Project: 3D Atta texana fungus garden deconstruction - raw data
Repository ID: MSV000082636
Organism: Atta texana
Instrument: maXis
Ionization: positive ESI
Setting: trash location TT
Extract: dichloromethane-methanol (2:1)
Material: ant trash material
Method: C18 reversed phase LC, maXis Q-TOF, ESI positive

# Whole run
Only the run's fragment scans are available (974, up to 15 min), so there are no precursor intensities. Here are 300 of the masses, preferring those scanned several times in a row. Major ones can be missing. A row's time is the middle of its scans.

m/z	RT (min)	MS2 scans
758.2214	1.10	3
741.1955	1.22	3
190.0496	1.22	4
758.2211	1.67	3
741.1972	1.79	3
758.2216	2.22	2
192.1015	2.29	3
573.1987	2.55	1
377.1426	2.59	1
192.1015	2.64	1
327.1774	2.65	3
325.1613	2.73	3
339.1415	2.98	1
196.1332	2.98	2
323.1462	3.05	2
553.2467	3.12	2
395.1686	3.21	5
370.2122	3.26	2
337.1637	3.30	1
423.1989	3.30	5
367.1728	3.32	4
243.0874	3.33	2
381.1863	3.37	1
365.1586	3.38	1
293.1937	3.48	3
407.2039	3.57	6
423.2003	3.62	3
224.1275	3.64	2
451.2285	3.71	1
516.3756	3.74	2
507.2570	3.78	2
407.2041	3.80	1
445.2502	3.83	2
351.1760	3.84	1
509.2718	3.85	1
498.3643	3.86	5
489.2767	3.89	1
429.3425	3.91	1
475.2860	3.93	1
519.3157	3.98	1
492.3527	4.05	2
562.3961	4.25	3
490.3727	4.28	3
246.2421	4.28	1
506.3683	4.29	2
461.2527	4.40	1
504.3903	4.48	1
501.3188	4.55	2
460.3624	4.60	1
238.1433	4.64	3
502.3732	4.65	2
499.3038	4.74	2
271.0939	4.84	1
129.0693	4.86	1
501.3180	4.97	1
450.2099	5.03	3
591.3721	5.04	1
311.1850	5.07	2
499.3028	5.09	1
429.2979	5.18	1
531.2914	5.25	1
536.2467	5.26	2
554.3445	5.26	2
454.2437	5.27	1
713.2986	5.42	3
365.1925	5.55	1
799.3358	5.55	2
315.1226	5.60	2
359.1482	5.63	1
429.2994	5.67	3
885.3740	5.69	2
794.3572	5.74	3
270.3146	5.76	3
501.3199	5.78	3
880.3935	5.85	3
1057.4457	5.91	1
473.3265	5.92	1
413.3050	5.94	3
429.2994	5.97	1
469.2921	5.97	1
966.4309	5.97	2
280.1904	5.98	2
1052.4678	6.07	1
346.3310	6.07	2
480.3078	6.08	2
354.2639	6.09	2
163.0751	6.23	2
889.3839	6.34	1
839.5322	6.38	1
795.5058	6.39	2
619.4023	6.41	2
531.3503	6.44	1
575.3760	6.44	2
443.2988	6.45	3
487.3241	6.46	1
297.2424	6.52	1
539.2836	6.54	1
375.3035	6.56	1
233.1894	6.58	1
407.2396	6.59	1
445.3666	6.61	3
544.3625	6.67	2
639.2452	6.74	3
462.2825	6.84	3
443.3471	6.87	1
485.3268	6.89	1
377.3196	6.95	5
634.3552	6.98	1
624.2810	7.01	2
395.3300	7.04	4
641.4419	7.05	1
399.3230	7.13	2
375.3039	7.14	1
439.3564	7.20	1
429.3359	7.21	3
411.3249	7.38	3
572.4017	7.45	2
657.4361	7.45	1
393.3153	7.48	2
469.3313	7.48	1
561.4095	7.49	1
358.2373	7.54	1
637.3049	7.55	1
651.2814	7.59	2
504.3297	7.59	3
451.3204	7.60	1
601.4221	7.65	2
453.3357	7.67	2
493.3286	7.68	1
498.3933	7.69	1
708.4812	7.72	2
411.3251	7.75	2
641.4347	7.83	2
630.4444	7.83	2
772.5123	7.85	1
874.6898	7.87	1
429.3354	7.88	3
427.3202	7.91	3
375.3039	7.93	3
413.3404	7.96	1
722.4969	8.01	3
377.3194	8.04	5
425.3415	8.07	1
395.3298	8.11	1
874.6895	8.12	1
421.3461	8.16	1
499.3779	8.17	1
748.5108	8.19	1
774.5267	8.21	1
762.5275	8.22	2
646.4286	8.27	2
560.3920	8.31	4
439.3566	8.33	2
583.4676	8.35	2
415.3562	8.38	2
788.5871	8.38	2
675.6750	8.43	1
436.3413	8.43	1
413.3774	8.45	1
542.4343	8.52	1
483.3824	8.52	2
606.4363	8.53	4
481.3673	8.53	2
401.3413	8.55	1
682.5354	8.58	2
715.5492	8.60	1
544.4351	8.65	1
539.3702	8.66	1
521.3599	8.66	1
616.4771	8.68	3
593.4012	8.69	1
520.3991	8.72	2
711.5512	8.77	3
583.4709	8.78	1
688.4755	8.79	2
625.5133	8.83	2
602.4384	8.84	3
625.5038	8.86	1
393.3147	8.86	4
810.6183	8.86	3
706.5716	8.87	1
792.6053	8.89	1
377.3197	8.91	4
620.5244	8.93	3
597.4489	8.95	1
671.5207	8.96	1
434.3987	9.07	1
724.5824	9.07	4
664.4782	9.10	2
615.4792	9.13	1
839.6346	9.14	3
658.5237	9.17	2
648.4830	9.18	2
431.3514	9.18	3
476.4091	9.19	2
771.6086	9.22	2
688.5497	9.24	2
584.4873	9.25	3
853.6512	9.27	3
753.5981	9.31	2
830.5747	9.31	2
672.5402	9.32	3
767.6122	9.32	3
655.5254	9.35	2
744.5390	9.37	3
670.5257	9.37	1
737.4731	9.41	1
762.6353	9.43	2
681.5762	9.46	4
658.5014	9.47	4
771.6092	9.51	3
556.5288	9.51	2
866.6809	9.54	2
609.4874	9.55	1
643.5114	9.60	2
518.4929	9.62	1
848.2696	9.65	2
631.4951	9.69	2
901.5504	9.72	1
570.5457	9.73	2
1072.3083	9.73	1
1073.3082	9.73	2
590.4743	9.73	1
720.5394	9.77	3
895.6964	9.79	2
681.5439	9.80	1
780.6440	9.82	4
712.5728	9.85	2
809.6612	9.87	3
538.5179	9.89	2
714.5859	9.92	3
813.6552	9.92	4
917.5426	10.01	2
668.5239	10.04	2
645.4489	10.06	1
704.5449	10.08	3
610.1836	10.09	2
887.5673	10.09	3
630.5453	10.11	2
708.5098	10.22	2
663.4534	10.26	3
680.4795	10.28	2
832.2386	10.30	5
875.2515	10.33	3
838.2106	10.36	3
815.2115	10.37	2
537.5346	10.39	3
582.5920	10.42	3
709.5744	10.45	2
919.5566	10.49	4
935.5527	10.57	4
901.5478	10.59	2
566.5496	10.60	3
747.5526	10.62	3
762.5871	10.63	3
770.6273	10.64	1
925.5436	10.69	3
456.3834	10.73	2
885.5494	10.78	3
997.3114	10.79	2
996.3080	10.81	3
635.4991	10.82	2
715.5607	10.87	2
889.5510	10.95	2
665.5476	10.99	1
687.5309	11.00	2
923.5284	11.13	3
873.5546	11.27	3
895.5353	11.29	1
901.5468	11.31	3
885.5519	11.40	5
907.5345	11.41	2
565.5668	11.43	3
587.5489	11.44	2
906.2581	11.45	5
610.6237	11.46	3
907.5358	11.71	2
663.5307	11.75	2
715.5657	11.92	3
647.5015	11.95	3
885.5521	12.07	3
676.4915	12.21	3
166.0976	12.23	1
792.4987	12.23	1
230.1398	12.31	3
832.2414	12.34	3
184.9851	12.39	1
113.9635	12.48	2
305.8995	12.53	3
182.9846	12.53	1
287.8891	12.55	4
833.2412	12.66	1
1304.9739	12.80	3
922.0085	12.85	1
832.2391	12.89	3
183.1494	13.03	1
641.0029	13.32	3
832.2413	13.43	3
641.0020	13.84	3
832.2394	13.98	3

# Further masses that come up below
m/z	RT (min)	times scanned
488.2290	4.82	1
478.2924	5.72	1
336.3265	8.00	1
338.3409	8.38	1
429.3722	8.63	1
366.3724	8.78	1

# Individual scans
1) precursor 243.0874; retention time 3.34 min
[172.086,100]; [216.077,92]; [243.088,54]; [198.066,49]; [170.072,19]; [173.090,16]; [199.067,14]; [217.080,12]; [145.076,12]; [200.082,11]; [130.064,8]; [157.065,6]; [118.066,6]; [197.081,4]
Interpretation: [M+H]+ of lumichrome (C12H10N4O2); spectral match. Cc1cc2nc3[nH]c(=O)[nH]c(=O)c3nc2cc1C Regioisomers cannot be ruled out by MS2. (Organoheterocyclic compounds > Pteridines and derivatives).
Peaks:
- 243.088: C12H11N4O2+ (precursor)
- 216.077: C11H10N3O2+
- 200.082: C11H10N3O+
- 198.066: C11H8N3O+
- 172.086: C10H10N3+
- 145.076: C9H9N2+
- 118.066: C8H8N+

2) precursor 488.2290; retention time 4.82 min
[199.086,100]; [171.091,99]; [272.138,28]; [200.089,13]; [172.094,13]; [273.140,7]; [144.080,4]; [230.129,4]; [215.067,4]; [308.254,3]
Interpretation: [M+H]+ of C27H29N5O4; a weak lead is CC(C)CC1NC(=O)C(CC2(O)c3ccccc3N3C(=O)C(C)NC32)n2c1nc1ccccc1c2=O or something close to it. Likely class: Diazanaphthalenes.
Peaks:
- 272.138: C15H18N3O2+
- 199.086: C12H11N2O+
- 171.091: C11H11N2+
Chance of each structure for C27H29N5O4 [M+H]+:
- CC(C)CC1NC(=O)C(CC2(O)c3ccccc3N3C(=O)C(C)NC32)n2c1nc1ccccc1c2=O, p=40%
- not listed, p=60%

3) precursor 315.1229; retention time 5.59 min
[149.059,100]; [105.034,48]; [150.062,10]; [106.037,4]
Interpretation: Likely Diethylene glycol dibenzoate, O=C(OCCOCCOC(=O)c1ccccc1)c1ccccc1 (C18H18O5, [M+H]+).
Peaks:
- 149.059: C9H9O2+ (*CCOC(=O)c1ccccc1)
- 105.034: C7H5O+ benzoyl
Chance of each structure for C18H18O5 [M+H]+:
- Diethylene glycol dibenzoate, O=C(OCCOCCOC(=O)c1ccccc1)c1ccccc1, p=84%
- not listed, p=16%

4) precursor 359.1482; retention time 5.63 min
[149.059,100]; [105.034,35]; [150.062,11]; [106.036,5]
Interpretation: Likely Triethylene glycol dibenzoate, O=C(OCCOCCOCCOC(=O)c1ccccc1)c1ccccc1 (C20H22O6, [M+H]+).
Peaks:
- 149.059: C9H9O2+ (*CCOC(=O)c1ccccc1)
- 105.034: C7H5O+ benzoyl
Chance of each structure for C20H22O6 [M+H]+:
- Triethylene glycol dibenzoate, O=C(OCCOCCOCCOC(=O)c1ccccc1)c1ccccc1, p=89%
- not listed, p=11%

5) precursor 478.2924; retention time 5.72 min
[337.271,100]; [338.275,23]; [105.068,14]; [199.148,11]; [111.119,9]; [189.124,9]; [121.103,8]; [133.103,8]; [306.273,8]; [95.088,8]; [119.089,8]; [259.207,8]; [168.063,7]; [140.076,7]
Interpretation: Level 3: LPE 18:2 | C23H44NO7P | [M+H]+. The chain is known only by its carbons and double bonds.
Peaks:
- 259.207: C18H27O+
- 199.148: C15H19+

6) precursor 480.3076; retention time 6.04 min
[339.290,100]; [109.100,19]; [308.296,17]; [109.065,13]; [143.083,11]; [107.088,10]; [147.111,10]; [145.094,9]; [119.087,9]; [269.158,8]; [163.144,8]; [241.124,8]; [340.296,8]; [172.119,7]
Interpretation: LPE 18:1, C23H46NO7P, [M+H]+; lysophosphatidylethanolamine by its class-specific fragments. Double-bond position and branching are not determined.
Peaks:
- 339.290: C21H39O3+
- 308.296: C20H38NO+
- 109.065: C7H9O+

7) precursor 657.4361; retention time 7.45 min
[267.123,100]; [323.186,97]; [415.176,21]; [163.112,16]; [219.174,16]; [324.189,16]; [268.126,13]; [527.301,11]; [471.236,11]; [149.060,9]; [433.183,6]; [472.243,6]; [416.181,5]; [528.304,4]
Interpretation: [M+H]+ of C39H60O8; best candidate, uncertain: CC(C)(C)c1cc(CCC(=O)OCC(CO)(CO)COC(=O)CCc2cc(C(C)(C)C)c(O)c(C(C)(C)C)c2)cc(C(C)(C)C)c1O. Likely class: Benzene and substituted derivatives.
Peaks:
- 527.301: C31H43O7+
- 471.236: C27H35O7+
- 433.183: C23H29O8+
- 415.176: C23H27O7+
- 323.186: C18H27O5+
- 267.123: C14H19O5+
- 219.174: C15H23O+
- 163.112: C11H15O+
- 149.060: C9H9O2+
Chance of each structure for C39H60O8 [M+H]+:
- CC(C)(C)c1cc(CCC(=O)OCC(CO)(CO)COC(=O)CCc2cc(C(C)(C)C)c(O)c(C(C)(C)C)c2)cc(C(C)(C)C)c1O, p=65%
- CC(C)(C)c1cc(CCC(=O)OCC(C)(COC(=O)CCc2cc(C(C)(C)C)c(O)c(C(C)(C)C)c2)C(O)O)cc(C(C)(C)C)c1O, p=7%
- not listed, p=28%

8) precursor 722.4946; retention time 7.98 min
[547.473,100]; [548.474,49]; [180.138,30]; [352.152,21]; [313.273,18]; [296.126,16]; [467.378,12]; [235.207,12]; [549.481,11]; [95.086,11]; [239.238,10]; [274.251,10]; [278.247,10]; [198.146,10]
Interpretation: A weak lead: PS 31:0, C37H72NO10P, [M+H]+. A better scan would help confirm this.
Peaks:
- 547.473: C35H63O4+
- 313.273: C19H37O3+
- 296.126: C11H23NO6P+
- 278.247: C18H32NO+
- 239.238: C16H31O+
- 180.138: C11H18NO+
- 95.086: C7H11+

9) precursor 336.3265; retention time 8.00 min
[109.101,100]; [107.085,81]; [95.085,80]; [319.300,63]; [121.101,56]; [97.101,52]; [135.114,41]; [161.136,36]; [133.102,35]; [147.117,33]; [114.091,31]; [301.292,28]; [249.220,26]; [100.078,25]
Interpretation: A weak lead: FA 22:2 amide, C22H41NO, [M+H]+.
Peaks:
- 319.300: C22H39O+
- 249.220: C17H29O+
- 147.117: C11H15+
- 121.101: C9H13+
- 114.091: C6H12NO+
- 109.101: C8H13+
- 107.085: C8H11+
- 97.101: C7H13+
- 95.085: C7H11+

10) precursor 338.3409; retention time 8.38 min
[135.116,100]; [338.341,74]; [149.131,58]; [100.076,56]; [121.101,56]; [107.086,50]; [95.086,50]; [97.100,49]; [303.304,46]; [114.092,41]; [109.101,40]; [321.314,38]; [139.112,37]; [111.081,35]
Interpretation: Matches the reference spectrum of FA 22:1 amide: C22H43NO, ion [M+H]+. The chain is known only by its carbons and double bonds.
Peaks:
- 338.341: C22H44NO+ (precursor)
- 321.314: C22H41O+
- 303.304: C22H39+
- 139.112: C9H15O+
- 135.116: C10H15+
- 121.101: C9H13+
- 114.092: C6H12NO+
- 109.101: C8H13+
- 107.086: C8H11+
- 100.076: C5H10NO+
- 97.100: C7H13+
- 95.086: C7H11+

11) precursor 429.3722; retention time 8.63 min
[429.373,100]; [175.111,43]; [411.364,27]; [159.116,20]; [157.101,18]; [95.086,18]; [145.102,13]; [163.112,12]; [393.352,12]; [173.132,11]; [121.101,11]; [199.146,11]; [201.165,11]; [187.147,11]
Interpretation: [M+H]+ of C29H48O2; a weak lead is CCC(CCC(C)C1CCC2C3C(=O)C=C4CC(O)CCC4(C)C3CCC12C)C(C)C or something close to it.
Peaks:
- 393.352: C29H45+
- 187.147: C14H19+
- 175.111: C12H15O+
- 173.132: C13H17+
- 163.112: C11H15O+
- 159.116: C12H15+
- 157.101: C12H13+
- 145.102: C11H13+
- 121.101: C9H13+
- 95.086: C7H11+
Chance of each structure for C29H48O2 [M+H]+:
- CCC(CCC(C)C1CCC2C3C(=O)C=C4CC(O)CCC4(C)C3CCC12C)C(C)C, p=24%
- 6alpha-hydroxystigmast-4-en-3-one, CCC(CCC(C)C1CCC2C3CC(O)C4=CC(=O)CCC4(C)C3CCC12C)C(C)C, p=10%
- CCC(CCC(C)C1CCC2C3C(C=O)=C4CC(O)CCC4(C)C3CCC12C)C(C)C, p=5%
- not listed, p=61%

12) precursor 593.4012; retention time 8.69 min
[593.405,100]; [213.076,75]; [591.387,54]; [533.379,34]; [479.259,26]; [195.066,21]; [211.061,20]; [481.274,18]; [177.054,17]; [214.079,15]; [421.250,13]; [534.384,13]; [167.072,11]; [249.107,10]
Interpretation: [M+Na]+ of C32H58O8; best candidate, uncertain: tris(2-ethylhexyl) 2-acetyloxypropane-1,2,3-tricarboxylate, CCCCC(CC)COC(=O)CC(CC(=O)OCC(CC)CCCC)(OC(C)=O)C(=O)OCC(CC)CCCC. Likely class: Carboxylic acids and derivatives.
Peaks:
- 593.405: C32H58NaO8+ (precursor)
- 533.379: C30H54NaO6+
- 479.259: C24H40NaO8+
- 213.076: C10H13O5+
- 211.061: C10H11O5+
- 195.066: C10H11O4+
- 177.054: C10H9O3+
Chance of each structure for C32H58O8 [M+Na]+:
- tris(2-ethylhexyl) 2-acetyloxypropane-1,2,3-tricarboxylate, CCCCC(CC)COC(=O)CC(CC(=O)OCC(CC)CCCC)(OC(C)=O)C(=O)OCC(CC)CCCC, p=56%
- CC(=O)OC(CC(=O)OCCCCCC(C)C)(CC(=O)OCCCCCC(C)C)C(=O)OCCCCCC(C)C, p=6%
- not listed, p=38%

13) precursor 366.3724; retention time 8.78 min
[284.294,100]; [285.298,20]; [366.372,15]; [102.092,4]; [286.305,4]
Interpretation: Likely N-cyclohexyloctadecanamide, CCCCCCCCCCCCCCCCCC(=O)NC1CCCCC1 or a close isomer (C24H47NO, [M+H]+). A better scan would help confirm this.
Peaks:
- 366.372: C24H48NO+ (precursor)
- 284.294: C18H38NO+
- 102.092: C5H12NO+

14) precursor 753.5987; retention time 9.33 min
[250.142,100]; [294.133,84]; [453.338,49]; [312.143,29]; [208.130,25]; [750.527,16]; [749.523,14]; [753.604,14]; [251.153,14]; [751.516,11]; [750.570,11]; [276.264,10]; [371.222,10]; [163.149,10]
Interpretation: A weak lead: HexCer 37:4;O2, C43H77NO8, [M+NH4]+. A better scan would help confirm this.
Peaks:
- 753.604: C43H81N2O8+ (precursor)
- 371.222: C23H31O4+
- 312.143: C15H22NO6+
- 294.133: C15H20NO5+
- 251.153: C17H19N2+

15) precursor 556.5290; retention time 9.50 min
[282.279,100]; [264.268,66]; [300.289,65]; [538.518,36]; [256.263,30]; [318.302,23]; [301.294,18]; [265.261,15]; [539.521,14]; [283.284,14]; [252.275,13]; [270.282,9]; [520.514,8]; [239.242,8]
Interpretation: Probably Cer 34:0;O3, C34H69NO4, as [M+H]+.
Peaks:
- 538.518: C34H68NO3+
- 318.302: C18H40NO3+
- 300.289: C18H38NO2+
- 282.279: C18H36NO+
- 264.268: C18H34N+
- 256.263: C16H34NO+

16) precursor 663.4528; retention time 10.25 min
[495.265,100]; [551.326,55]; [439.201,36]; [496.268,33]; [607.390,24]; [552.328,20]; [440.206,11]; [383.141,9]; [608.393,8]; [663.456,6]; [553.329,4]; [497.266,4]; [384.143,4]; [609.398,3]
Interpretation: [M+H]+ of Tris(2,4-di-tert-butylphenyl)phosphate (C42H63O4P); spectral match. CC(C)(C)c1ccc(OP(=O)(Oc2ccc(C(C)(C)C)cc2C(C)(C)C)Oc2ccc(C(C)(C)C)cc2C(C)(C)C)c(C(C)(C)C)c1. Compound class: Organic phosphoric acids and derivatives.
Peaks:
- 663.456: C42H64O4P+ (precursor)
- 607.390: C38H56O4P+
- 551.326: C34H48O4P+
- 495.265: C30H40O4P+
- 439.201: C26H32O4P+
- 383.141: C22H24O4P+

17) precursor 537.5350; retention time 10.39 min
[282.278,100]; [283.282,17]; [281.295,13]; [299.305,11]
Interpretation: [M+H]+ of C34H68N2O2; a weak lead is N-[2-(hexadecanoylamino)ethyl]hexadecanamide, CCCCCCCCCCCCCCCC(=O)NCCNC(=O)CCCCCCCCCCCCCCC or something close to it. Likely class: Fatty Acyls.
Peaks:
- 299.305: C18H39N2O+
- 282.278: C18H36NO+
- 281.295: C18H37N2+

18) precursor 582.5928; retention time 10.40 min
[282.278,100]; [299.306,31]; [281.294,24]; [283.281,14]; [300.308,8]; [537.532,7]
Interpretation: Likely N-[2-(hexadecanoylamino)ethyl]octadecanamide, CCCCCCCCCCCCCCCCCC(=O)NCCNC(=O)CCCCCCCCCCCCCCC or a close isomer (C36H72N2O2, [M+NH4]+).
Peaks:
- 537.532: C34H69N2O2+
- 299.306: C18H39N2O+
- 282.278: C18H36NO+
- 281.294: C18H37N2+

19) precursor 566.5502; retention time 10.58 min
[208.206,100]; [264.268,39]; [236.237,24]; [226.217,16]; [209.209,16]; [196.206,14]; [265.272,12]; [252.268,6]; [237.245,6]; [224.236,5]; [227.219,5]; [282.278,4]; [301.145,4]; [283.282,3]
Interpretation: [M+H]+ of Cer 36:1;O2, C36H71NO3 (rule-based lipid annotation).
Peaks:
- 282.278: C18H36NO+
- 264.268: C18H34N+
- 252.268: C17H34N+
- 236.237: C16H30N+
- 226.217: C14H28NO+
- 208.206: C14H26N+
- 196.206: C13H26N+

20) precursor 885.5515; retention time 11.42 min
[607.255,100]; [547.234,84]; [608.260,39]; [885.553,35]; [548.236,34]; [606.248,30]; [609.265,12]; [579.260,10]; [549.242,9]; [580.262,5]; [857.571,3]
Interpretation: Likely formula C55H72N4O6 ([M+H]+, ion C55H73N4O6+). Likely class: Tetrapyrroles and derivatives.
Peaks:
- 885.553: C55H73N4O6+ (precursor)
- 607.255: C35H35N4O6+
- 606.248: C35H34N4O6+•
- 579.260: C34H35N4O5+
- 547.234: C33H31N4O4+

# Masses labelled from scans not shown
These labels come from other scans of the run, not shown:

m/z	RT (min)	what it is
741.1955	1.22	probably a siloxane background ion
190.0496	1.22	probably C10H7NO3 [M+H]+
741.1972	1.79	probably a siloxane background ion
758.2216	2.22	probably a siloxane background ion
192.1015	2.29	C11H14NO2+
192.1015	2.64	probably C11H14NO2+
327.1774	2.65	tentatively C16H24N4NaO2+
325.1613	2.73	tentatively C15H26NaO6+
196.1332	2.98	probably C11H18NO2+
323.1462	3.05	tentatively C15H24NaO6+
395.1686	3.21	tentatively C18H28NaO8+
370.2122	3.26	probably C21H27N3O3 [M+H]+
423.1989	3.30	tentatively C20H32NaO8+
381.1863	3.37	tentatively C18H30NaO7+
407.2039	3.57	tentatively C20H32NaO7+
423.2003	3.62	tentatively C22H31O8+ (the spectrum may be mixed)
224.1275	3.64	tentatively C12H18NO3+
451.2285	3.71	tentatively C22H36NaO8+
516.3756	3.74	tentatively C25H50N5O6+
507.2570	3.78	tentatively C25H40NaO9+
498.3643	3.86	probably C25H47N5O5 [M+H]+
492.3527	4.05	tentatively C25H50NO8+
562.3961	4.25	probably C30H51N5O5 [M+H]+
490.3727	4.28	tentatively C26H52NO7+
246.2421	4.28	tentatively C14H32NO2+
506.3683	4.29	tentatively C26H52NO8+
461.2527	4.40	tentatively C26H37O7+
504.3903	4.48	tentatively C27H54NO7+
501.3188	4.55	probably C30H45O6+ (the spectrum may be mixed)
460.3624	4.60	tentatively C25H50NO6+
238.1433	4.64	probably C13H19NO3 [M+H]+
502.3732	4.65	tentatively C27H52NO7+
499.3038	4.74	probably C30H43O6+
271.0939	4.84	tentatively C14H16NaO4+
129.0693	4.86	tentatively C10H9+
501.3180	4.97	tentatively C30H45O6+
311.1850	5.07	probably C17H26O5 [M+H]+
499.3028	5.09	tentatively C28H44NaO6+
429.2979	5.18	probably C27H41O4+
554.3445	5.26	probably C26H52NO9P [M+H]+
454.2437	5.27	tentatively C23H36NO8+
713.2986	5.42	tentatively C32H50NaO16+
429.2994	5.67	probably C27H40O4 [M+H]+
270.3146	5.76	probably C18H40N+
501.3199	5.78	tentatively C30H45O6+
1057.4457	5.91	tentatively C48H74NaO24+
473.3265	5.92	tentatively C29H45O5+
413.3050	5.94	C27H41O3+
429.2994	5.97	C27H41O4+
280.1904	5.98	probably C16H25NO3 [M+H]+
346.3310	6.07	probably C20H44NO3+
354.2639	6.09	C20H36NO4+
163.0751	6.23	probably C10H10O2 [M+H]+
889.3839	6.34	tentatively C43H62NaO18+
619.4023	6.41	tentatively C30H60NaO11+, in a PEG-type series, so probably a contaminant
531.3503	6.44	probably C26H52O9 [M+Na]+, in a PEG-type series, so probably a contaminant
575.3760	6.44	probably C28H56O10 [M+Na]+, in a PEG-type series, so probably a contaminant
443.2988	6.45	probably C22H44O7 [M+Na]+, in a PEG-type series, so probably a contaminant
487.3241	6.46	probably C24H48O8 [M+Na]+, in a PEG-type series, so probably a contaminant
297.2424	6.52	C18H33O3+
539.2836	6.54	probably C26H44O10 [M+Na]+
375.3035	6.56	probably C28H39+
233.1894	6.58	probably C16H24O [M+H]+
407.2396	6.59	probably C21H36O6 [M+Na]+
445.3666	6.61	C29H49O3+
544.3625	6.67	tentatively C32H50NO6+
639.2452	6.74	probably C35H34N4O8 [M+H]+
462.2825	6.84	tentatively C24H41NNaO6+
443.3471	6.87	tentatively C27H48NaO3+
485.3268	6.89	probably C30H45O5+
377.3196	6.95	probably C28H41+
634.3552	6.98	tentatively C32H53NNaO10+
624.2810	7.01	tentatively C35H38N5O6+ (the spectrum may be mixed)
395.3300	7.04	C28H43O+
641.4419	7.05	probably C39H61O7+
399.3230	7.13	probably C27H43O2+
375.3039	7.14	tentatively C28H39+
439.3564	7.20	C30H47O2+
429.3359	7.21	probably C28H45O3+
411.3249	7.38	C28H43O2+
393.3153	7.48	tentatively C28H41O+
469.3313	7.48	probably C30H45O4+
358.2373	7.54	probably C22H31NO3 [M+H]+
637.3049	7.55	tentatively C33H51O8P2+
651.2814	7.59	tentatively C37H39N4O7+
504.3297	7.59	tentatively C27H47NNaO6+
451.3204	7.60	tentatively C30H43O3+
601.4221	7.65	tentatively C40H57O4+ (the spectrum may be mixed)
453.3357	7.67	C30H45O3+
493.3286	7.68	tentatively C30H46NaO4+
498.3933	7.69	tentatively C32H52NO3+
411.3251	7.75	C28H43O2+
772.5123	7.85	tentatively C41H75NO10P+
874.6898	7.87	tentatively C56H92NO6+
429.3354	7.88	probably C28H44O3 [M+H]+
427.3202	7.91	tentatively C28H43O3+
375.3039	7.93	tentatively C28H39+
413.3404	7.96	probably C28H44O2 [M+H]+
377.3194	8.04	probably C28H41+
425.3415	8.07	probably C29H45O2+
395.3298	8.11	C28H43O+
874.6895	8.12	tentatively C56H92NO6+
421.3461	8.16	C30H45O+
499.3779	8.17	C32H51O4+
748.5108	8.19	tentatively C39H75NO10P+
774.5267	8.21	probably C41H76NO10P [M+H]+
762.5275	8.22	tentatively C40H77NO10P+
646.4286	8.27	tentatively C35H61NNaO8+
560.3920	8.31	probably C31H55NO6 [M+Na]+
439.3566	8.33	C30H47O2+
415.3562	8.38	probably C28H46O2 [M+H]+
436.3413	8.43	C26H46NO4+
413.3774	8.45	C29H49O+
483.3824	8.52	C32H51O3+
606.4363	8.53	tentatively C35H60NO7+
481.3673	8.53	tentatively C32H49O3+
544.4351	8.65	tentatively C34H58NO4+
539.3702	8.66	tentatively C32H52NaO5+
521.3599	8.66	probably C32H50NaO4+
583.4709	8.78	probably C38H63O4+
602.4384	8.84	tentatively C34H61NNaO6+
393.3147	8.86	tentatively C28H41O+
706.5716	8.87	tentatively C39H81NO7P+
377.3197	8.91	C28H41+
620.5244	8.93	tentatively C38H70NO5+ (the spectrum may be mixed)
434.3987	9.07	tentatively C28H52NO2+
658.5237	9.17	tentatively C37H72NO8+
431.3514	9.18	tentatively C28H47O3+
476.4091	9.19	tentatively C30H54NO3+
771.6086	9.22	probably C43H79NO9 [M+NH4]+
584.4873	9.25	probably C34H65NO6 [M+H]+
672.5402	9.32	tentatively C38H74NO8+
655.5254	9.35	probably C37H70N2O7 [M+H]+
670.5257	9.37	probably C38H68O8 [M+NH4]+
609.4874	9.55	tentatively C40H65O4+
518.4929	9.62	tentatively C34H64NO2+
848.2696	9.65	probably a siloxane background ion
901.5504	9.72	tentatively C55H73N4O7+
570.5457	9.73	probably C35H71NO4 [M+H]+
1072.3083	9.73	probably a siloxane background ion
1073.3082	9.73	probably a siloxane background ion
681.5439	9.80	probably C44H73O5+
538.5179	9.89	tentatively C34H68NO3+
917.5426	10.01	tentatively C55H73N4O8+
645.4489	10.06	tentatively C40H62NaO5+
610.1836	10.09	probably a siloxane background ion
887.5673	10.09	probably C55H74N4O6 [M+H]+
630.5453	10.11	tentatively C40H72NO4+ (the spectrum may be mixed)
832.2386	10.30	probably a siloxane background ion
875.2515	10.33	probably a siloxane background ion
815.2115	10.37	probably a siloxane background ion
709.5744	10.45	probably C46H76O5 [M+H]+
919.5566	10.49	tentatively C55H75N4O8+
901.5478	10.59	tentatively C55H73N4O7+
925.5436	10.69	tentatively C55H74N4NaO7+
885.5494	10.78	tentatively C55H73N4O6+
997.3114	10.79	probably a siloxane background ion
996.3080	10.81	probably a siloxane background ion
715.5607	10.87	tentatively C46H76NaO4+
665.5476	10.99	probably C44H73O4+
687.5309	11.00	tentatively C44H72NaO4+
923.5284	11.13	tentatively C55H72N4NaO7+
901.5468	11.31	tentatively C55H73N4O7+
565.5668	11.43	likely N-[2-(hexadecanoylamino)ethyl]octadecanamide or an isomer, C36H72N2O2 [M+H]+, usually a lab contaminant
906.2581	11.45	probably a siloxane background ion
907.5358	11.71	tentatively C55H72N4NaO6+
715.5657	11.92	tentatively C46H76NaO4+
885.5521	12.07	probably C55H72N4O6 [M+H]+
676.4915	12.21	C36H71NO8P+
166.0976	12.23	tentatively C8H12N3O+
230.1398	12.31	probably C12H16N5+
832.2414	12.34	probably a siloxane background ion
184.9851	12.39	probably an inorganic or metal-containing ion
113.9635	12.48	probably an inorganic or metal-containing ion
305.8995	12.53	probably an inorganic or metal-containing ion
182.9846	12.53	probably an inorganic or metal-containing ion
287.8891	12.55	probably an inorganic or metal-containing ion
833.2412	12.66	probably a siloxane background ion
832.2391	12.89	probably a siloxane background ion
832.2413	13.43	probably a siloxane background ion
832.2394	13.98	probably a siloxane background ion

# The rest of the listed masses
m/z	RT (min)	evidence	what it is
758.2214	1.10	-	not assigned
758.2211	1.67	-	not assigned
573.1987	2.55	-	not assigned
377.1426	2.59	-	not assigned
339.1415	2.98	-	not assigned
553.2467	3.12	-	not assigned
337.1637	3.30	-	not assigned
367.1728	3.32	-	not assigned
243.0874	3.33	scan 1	putatively lumichrome, C12H10N4O2 [M+H]+
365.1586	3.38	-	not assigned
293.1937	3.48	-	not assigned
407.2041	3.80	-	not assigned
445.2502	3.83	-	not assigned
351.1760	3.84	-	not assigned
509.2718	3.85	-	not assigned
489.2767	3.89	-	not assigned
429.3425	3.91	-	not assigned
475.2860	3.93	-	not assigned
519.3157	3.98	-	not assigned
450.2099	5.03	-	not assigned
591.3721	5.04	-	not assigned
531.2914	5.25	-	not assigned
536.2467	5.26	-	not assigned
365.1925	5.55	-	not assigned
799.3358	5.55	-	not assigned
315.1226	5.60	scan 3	likely Diethylene glycol dibenzoate, C18H18O5 [M+H]+, usually a lab contaminant
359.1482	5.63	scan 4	likely Triethylene glycol dibenzoate, C20H22O6 [M+H]+, usually a lab contaminant
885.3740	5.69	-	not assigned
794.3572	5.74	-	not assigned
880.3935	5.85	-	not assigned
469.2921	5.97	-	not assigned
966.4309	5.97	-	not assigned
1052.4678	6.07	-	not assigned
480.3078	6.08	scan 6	LPE 18:1, C23H46NO7P [M+H]+
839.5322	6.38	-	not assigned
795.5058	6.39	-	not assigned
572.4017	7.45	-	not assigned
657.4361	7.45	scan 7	tentatively CC(C)(C)c1cc(CCC(=O)OCC(CO)(CO)COC(=O)CCc2cc(C(C)(C)C)c(O)c(C(C)(C)C)c2)cc(C(C)(C)C)c1O, C39H60O8 [M+H]+, usually a lab contaminant
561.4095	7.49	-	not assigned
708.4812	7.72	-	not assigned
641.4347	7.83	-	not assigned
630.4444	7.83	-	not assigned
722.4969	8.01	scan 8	tentatively PS 31:0, C37H72NO10P [M+H]+
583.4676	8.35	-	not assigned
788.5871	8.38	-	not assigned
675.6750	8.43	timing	probably [2M+H]+ of the molecule that gives 338.3409 (putatively FA 22:1 amide), usually a lab contaminant
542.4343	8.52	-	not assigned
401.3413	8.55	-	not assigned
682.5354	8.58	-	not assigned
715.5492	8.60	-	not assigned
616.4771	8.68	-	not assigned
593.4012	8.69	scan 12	tentatively tris(2-ethylhexyl) 2-acetyloxypropane-1,2,3-tricarboxylate, C32H58O8 [M+Na]+, usually a lab contaminant
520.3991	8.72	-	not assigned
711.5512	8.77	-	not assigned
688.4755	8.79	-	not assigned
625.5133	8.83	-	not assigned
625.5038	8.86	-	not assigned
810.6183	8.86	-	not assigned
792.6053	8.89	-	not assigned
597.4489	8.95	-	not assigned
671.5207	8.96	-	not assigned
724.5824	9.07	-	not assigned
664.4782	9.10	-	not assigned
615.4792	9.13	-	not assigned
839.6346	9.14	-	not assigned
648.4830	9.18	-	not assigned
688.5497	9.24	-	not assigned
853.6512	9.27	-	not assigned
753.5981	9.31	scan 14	tentatively HexCer 37:4;O2, C43H77NO8 [M+NH4]+
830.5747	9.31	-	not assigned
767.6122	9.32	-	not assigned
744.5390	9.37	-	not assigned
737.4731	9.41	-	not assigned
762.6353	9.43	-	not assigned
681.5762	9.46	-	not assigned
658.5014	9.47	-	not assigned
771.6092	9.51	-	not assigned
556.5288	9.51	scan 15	likely Cer 34:0;O3, C34H69NO4 [M+H]+
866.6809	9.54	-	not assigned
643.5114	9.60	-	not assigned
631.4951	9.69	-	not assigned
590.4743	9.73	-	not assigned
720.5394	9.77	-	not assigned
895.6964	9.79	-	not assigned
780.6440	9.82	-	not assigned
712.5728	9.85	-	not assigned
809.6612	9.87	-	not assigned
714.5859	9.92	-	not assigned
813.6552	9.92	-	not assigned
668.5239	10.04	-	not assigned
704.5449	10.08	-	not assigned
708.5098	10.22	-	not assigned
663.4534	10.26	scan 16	putatively Tris(2,4-di-tert-butylphenyl)phosphate, C42H63O4P [M+H]+, usually a lab contaminant
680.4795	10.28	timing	probably [M+NH4]+ of the molecule that gives 663.4534 (putatively Tris(2,4-di-tert-butylphenyl)phosphate), usually a lab contaminant
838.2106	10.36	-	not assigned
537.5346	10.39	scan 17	tentatively N-[2-(hexadecanoylamino)ethyl]hexadecanamide or an isomer, C34H68N2O2 [M+H]+, usually a lab contaminant
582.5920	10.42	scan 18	likely N-[2-(hexadecanoylamino)ethyl]octadecanamide or an isomer, C36H72N2O2 [M+NH4]+, usually a lab contaminant
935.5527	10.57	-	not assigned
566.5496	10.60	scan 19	Cer 36:1;O2, C36H71NO3 [M+H]+
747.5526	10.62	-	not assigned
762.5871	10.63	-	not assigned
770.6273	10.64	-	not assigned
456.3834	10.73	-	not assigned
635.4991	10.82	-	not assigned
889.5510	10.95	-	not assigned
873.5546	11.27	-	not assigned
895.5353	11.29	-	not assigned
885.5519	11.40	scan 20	probably C55H72N4O6 [M+H]+
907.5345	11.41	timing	probably [M+Na]+ of the molecule that gives 885.5519 (C55H72N4O6)
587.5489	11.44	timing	probably [M+Na]+ of the molecule that gives 565.5668 (likely N-[2-(hexadecanoylamino)ethyl]octadecanamide or an isomer), usually a lab contaminant
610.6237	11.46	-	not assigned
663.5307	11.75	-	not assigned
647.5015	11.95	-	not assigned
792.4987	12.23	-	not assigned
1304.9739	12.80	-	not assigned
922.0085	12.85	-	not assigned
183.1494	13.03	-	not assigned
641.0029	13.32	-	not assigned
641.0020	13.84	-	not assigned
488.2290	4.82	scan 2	tentatively CC(C)CC1NC(=O)C(CC2(O)c3ccccc3N3C(=O)C(C)NC32)n2c1nc1ccccc1c2=O or an isomer, C27H29N5O4 [M+H]+
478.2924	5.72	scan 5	LPE 18:2, C23H44NO7P [M+H]+
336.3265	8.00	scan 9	tentatively FA 22:2 amide, C22H41NO [M+H]+, usually a lab contaminant
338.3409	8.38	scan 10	putatively FA 22:1 amide, C22H43NO [M+H]+, usually a lab contaminant
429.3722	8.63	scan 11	tentatively CCC(CCC(C)C1CCC2C3C(=O)C=C4CC(O)CCC4(C)C3CCC12C)C(C)C or an isomer, C29H48O2 [M+H]+
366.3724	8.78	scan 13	likely N-cyclohexyloctadecanamide or an isomer, C24H47NO [M+H]+, usually a lab contaminant

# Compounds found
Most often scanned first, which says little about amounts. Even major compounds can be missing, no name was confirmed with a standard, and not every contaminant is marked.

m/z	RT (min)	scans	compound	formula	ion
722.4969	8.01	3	tentatively PS 31:0	C37H72NO10P	[M+H]+
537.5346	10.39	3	tentatively N-[2-(hexadecanoylamino)ethyl]hexadecanamide or an isomer, usually a lab contaminant	C34H68N2O2	[M+H]+
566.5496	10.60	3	Cer 36:1;O2	C36H71NO3	[M+H]+
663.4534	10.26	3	putatively Tris(2,4-di-tert-butylphenyl)phosphate, usually a lab contaminant	C42H63O4P	[M+H]+
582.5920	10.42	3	likely N-[2-(hexadecanoylamino)ethyl]octadecanamide or an isomer, usually a lab contaminant	C36H72N2O2	[M+NH4]+
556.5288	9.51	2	likely Cer 34:0;O3	C34H69NO4	[M+H]+
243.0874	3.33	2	putatively lumichrome	C12H10N4O2	[M+H]+
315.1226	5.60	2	likely Diethylene glycol dibenzoate, usually a lab contaminant	C18H18O5	[M+H]+
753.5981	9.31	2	tentatively HexCer 37:4;O2	C43H77NO8	[M+NH4]+
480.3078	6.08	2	LPE 18:1	C23H46NO7P	[M+H]+
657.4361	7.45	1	tentatively CC(C)(C)c1cc(CCC(=O)OCC(CO)(CO)COC(=O)CCc2cc(C(C)(C)C)c(O)c(C(C)(C)C)c2)cc(C(C)(C)C)c1O, usually a lab contaminant	C39H60O8	[M+H]+
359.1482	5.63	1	likely Triethylene glycol dibenzoate, usually a lab contaminant	C20H22O6	[M+H]+
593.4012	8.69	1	tentatively tris(2-ethylhexyl) 2-acetyloxypropane-1,2,3-tricarboxylate, usually a lab contaminant	C32H58O8	[M+Na]+
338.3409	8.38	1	putatively FA 22:1 amide, usually a lab contaminant	C22H43NO	[M+H]+
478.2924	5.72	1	LPE 18:2	C23H44NO7P	[M+H]+
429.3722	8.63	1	tentatively CCC(CCC(C)C1CCC2C3C(=O)C=C4CC(O)CCC4(C)C3CCC12C)C(C)C or an isomer	C29H48O2	[M+H]+
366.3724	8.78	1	likely N-cyclohexyloctadecanamide or an isomer, usually a lab contaminant	C24H47NO	[M+H]+
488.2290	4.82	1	tentatively CC(C)CC1NC(=O)C(CC2(O)c3ccccc3N3C(=O)C(C)NC32)n2c1nc1ccccc1c2=O or an isomer	C27H29N5O4	[M+H]+
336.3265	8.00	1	tentatively FA 22:2 amide, usually a lab contaminant	C22H41NO	[M+H]+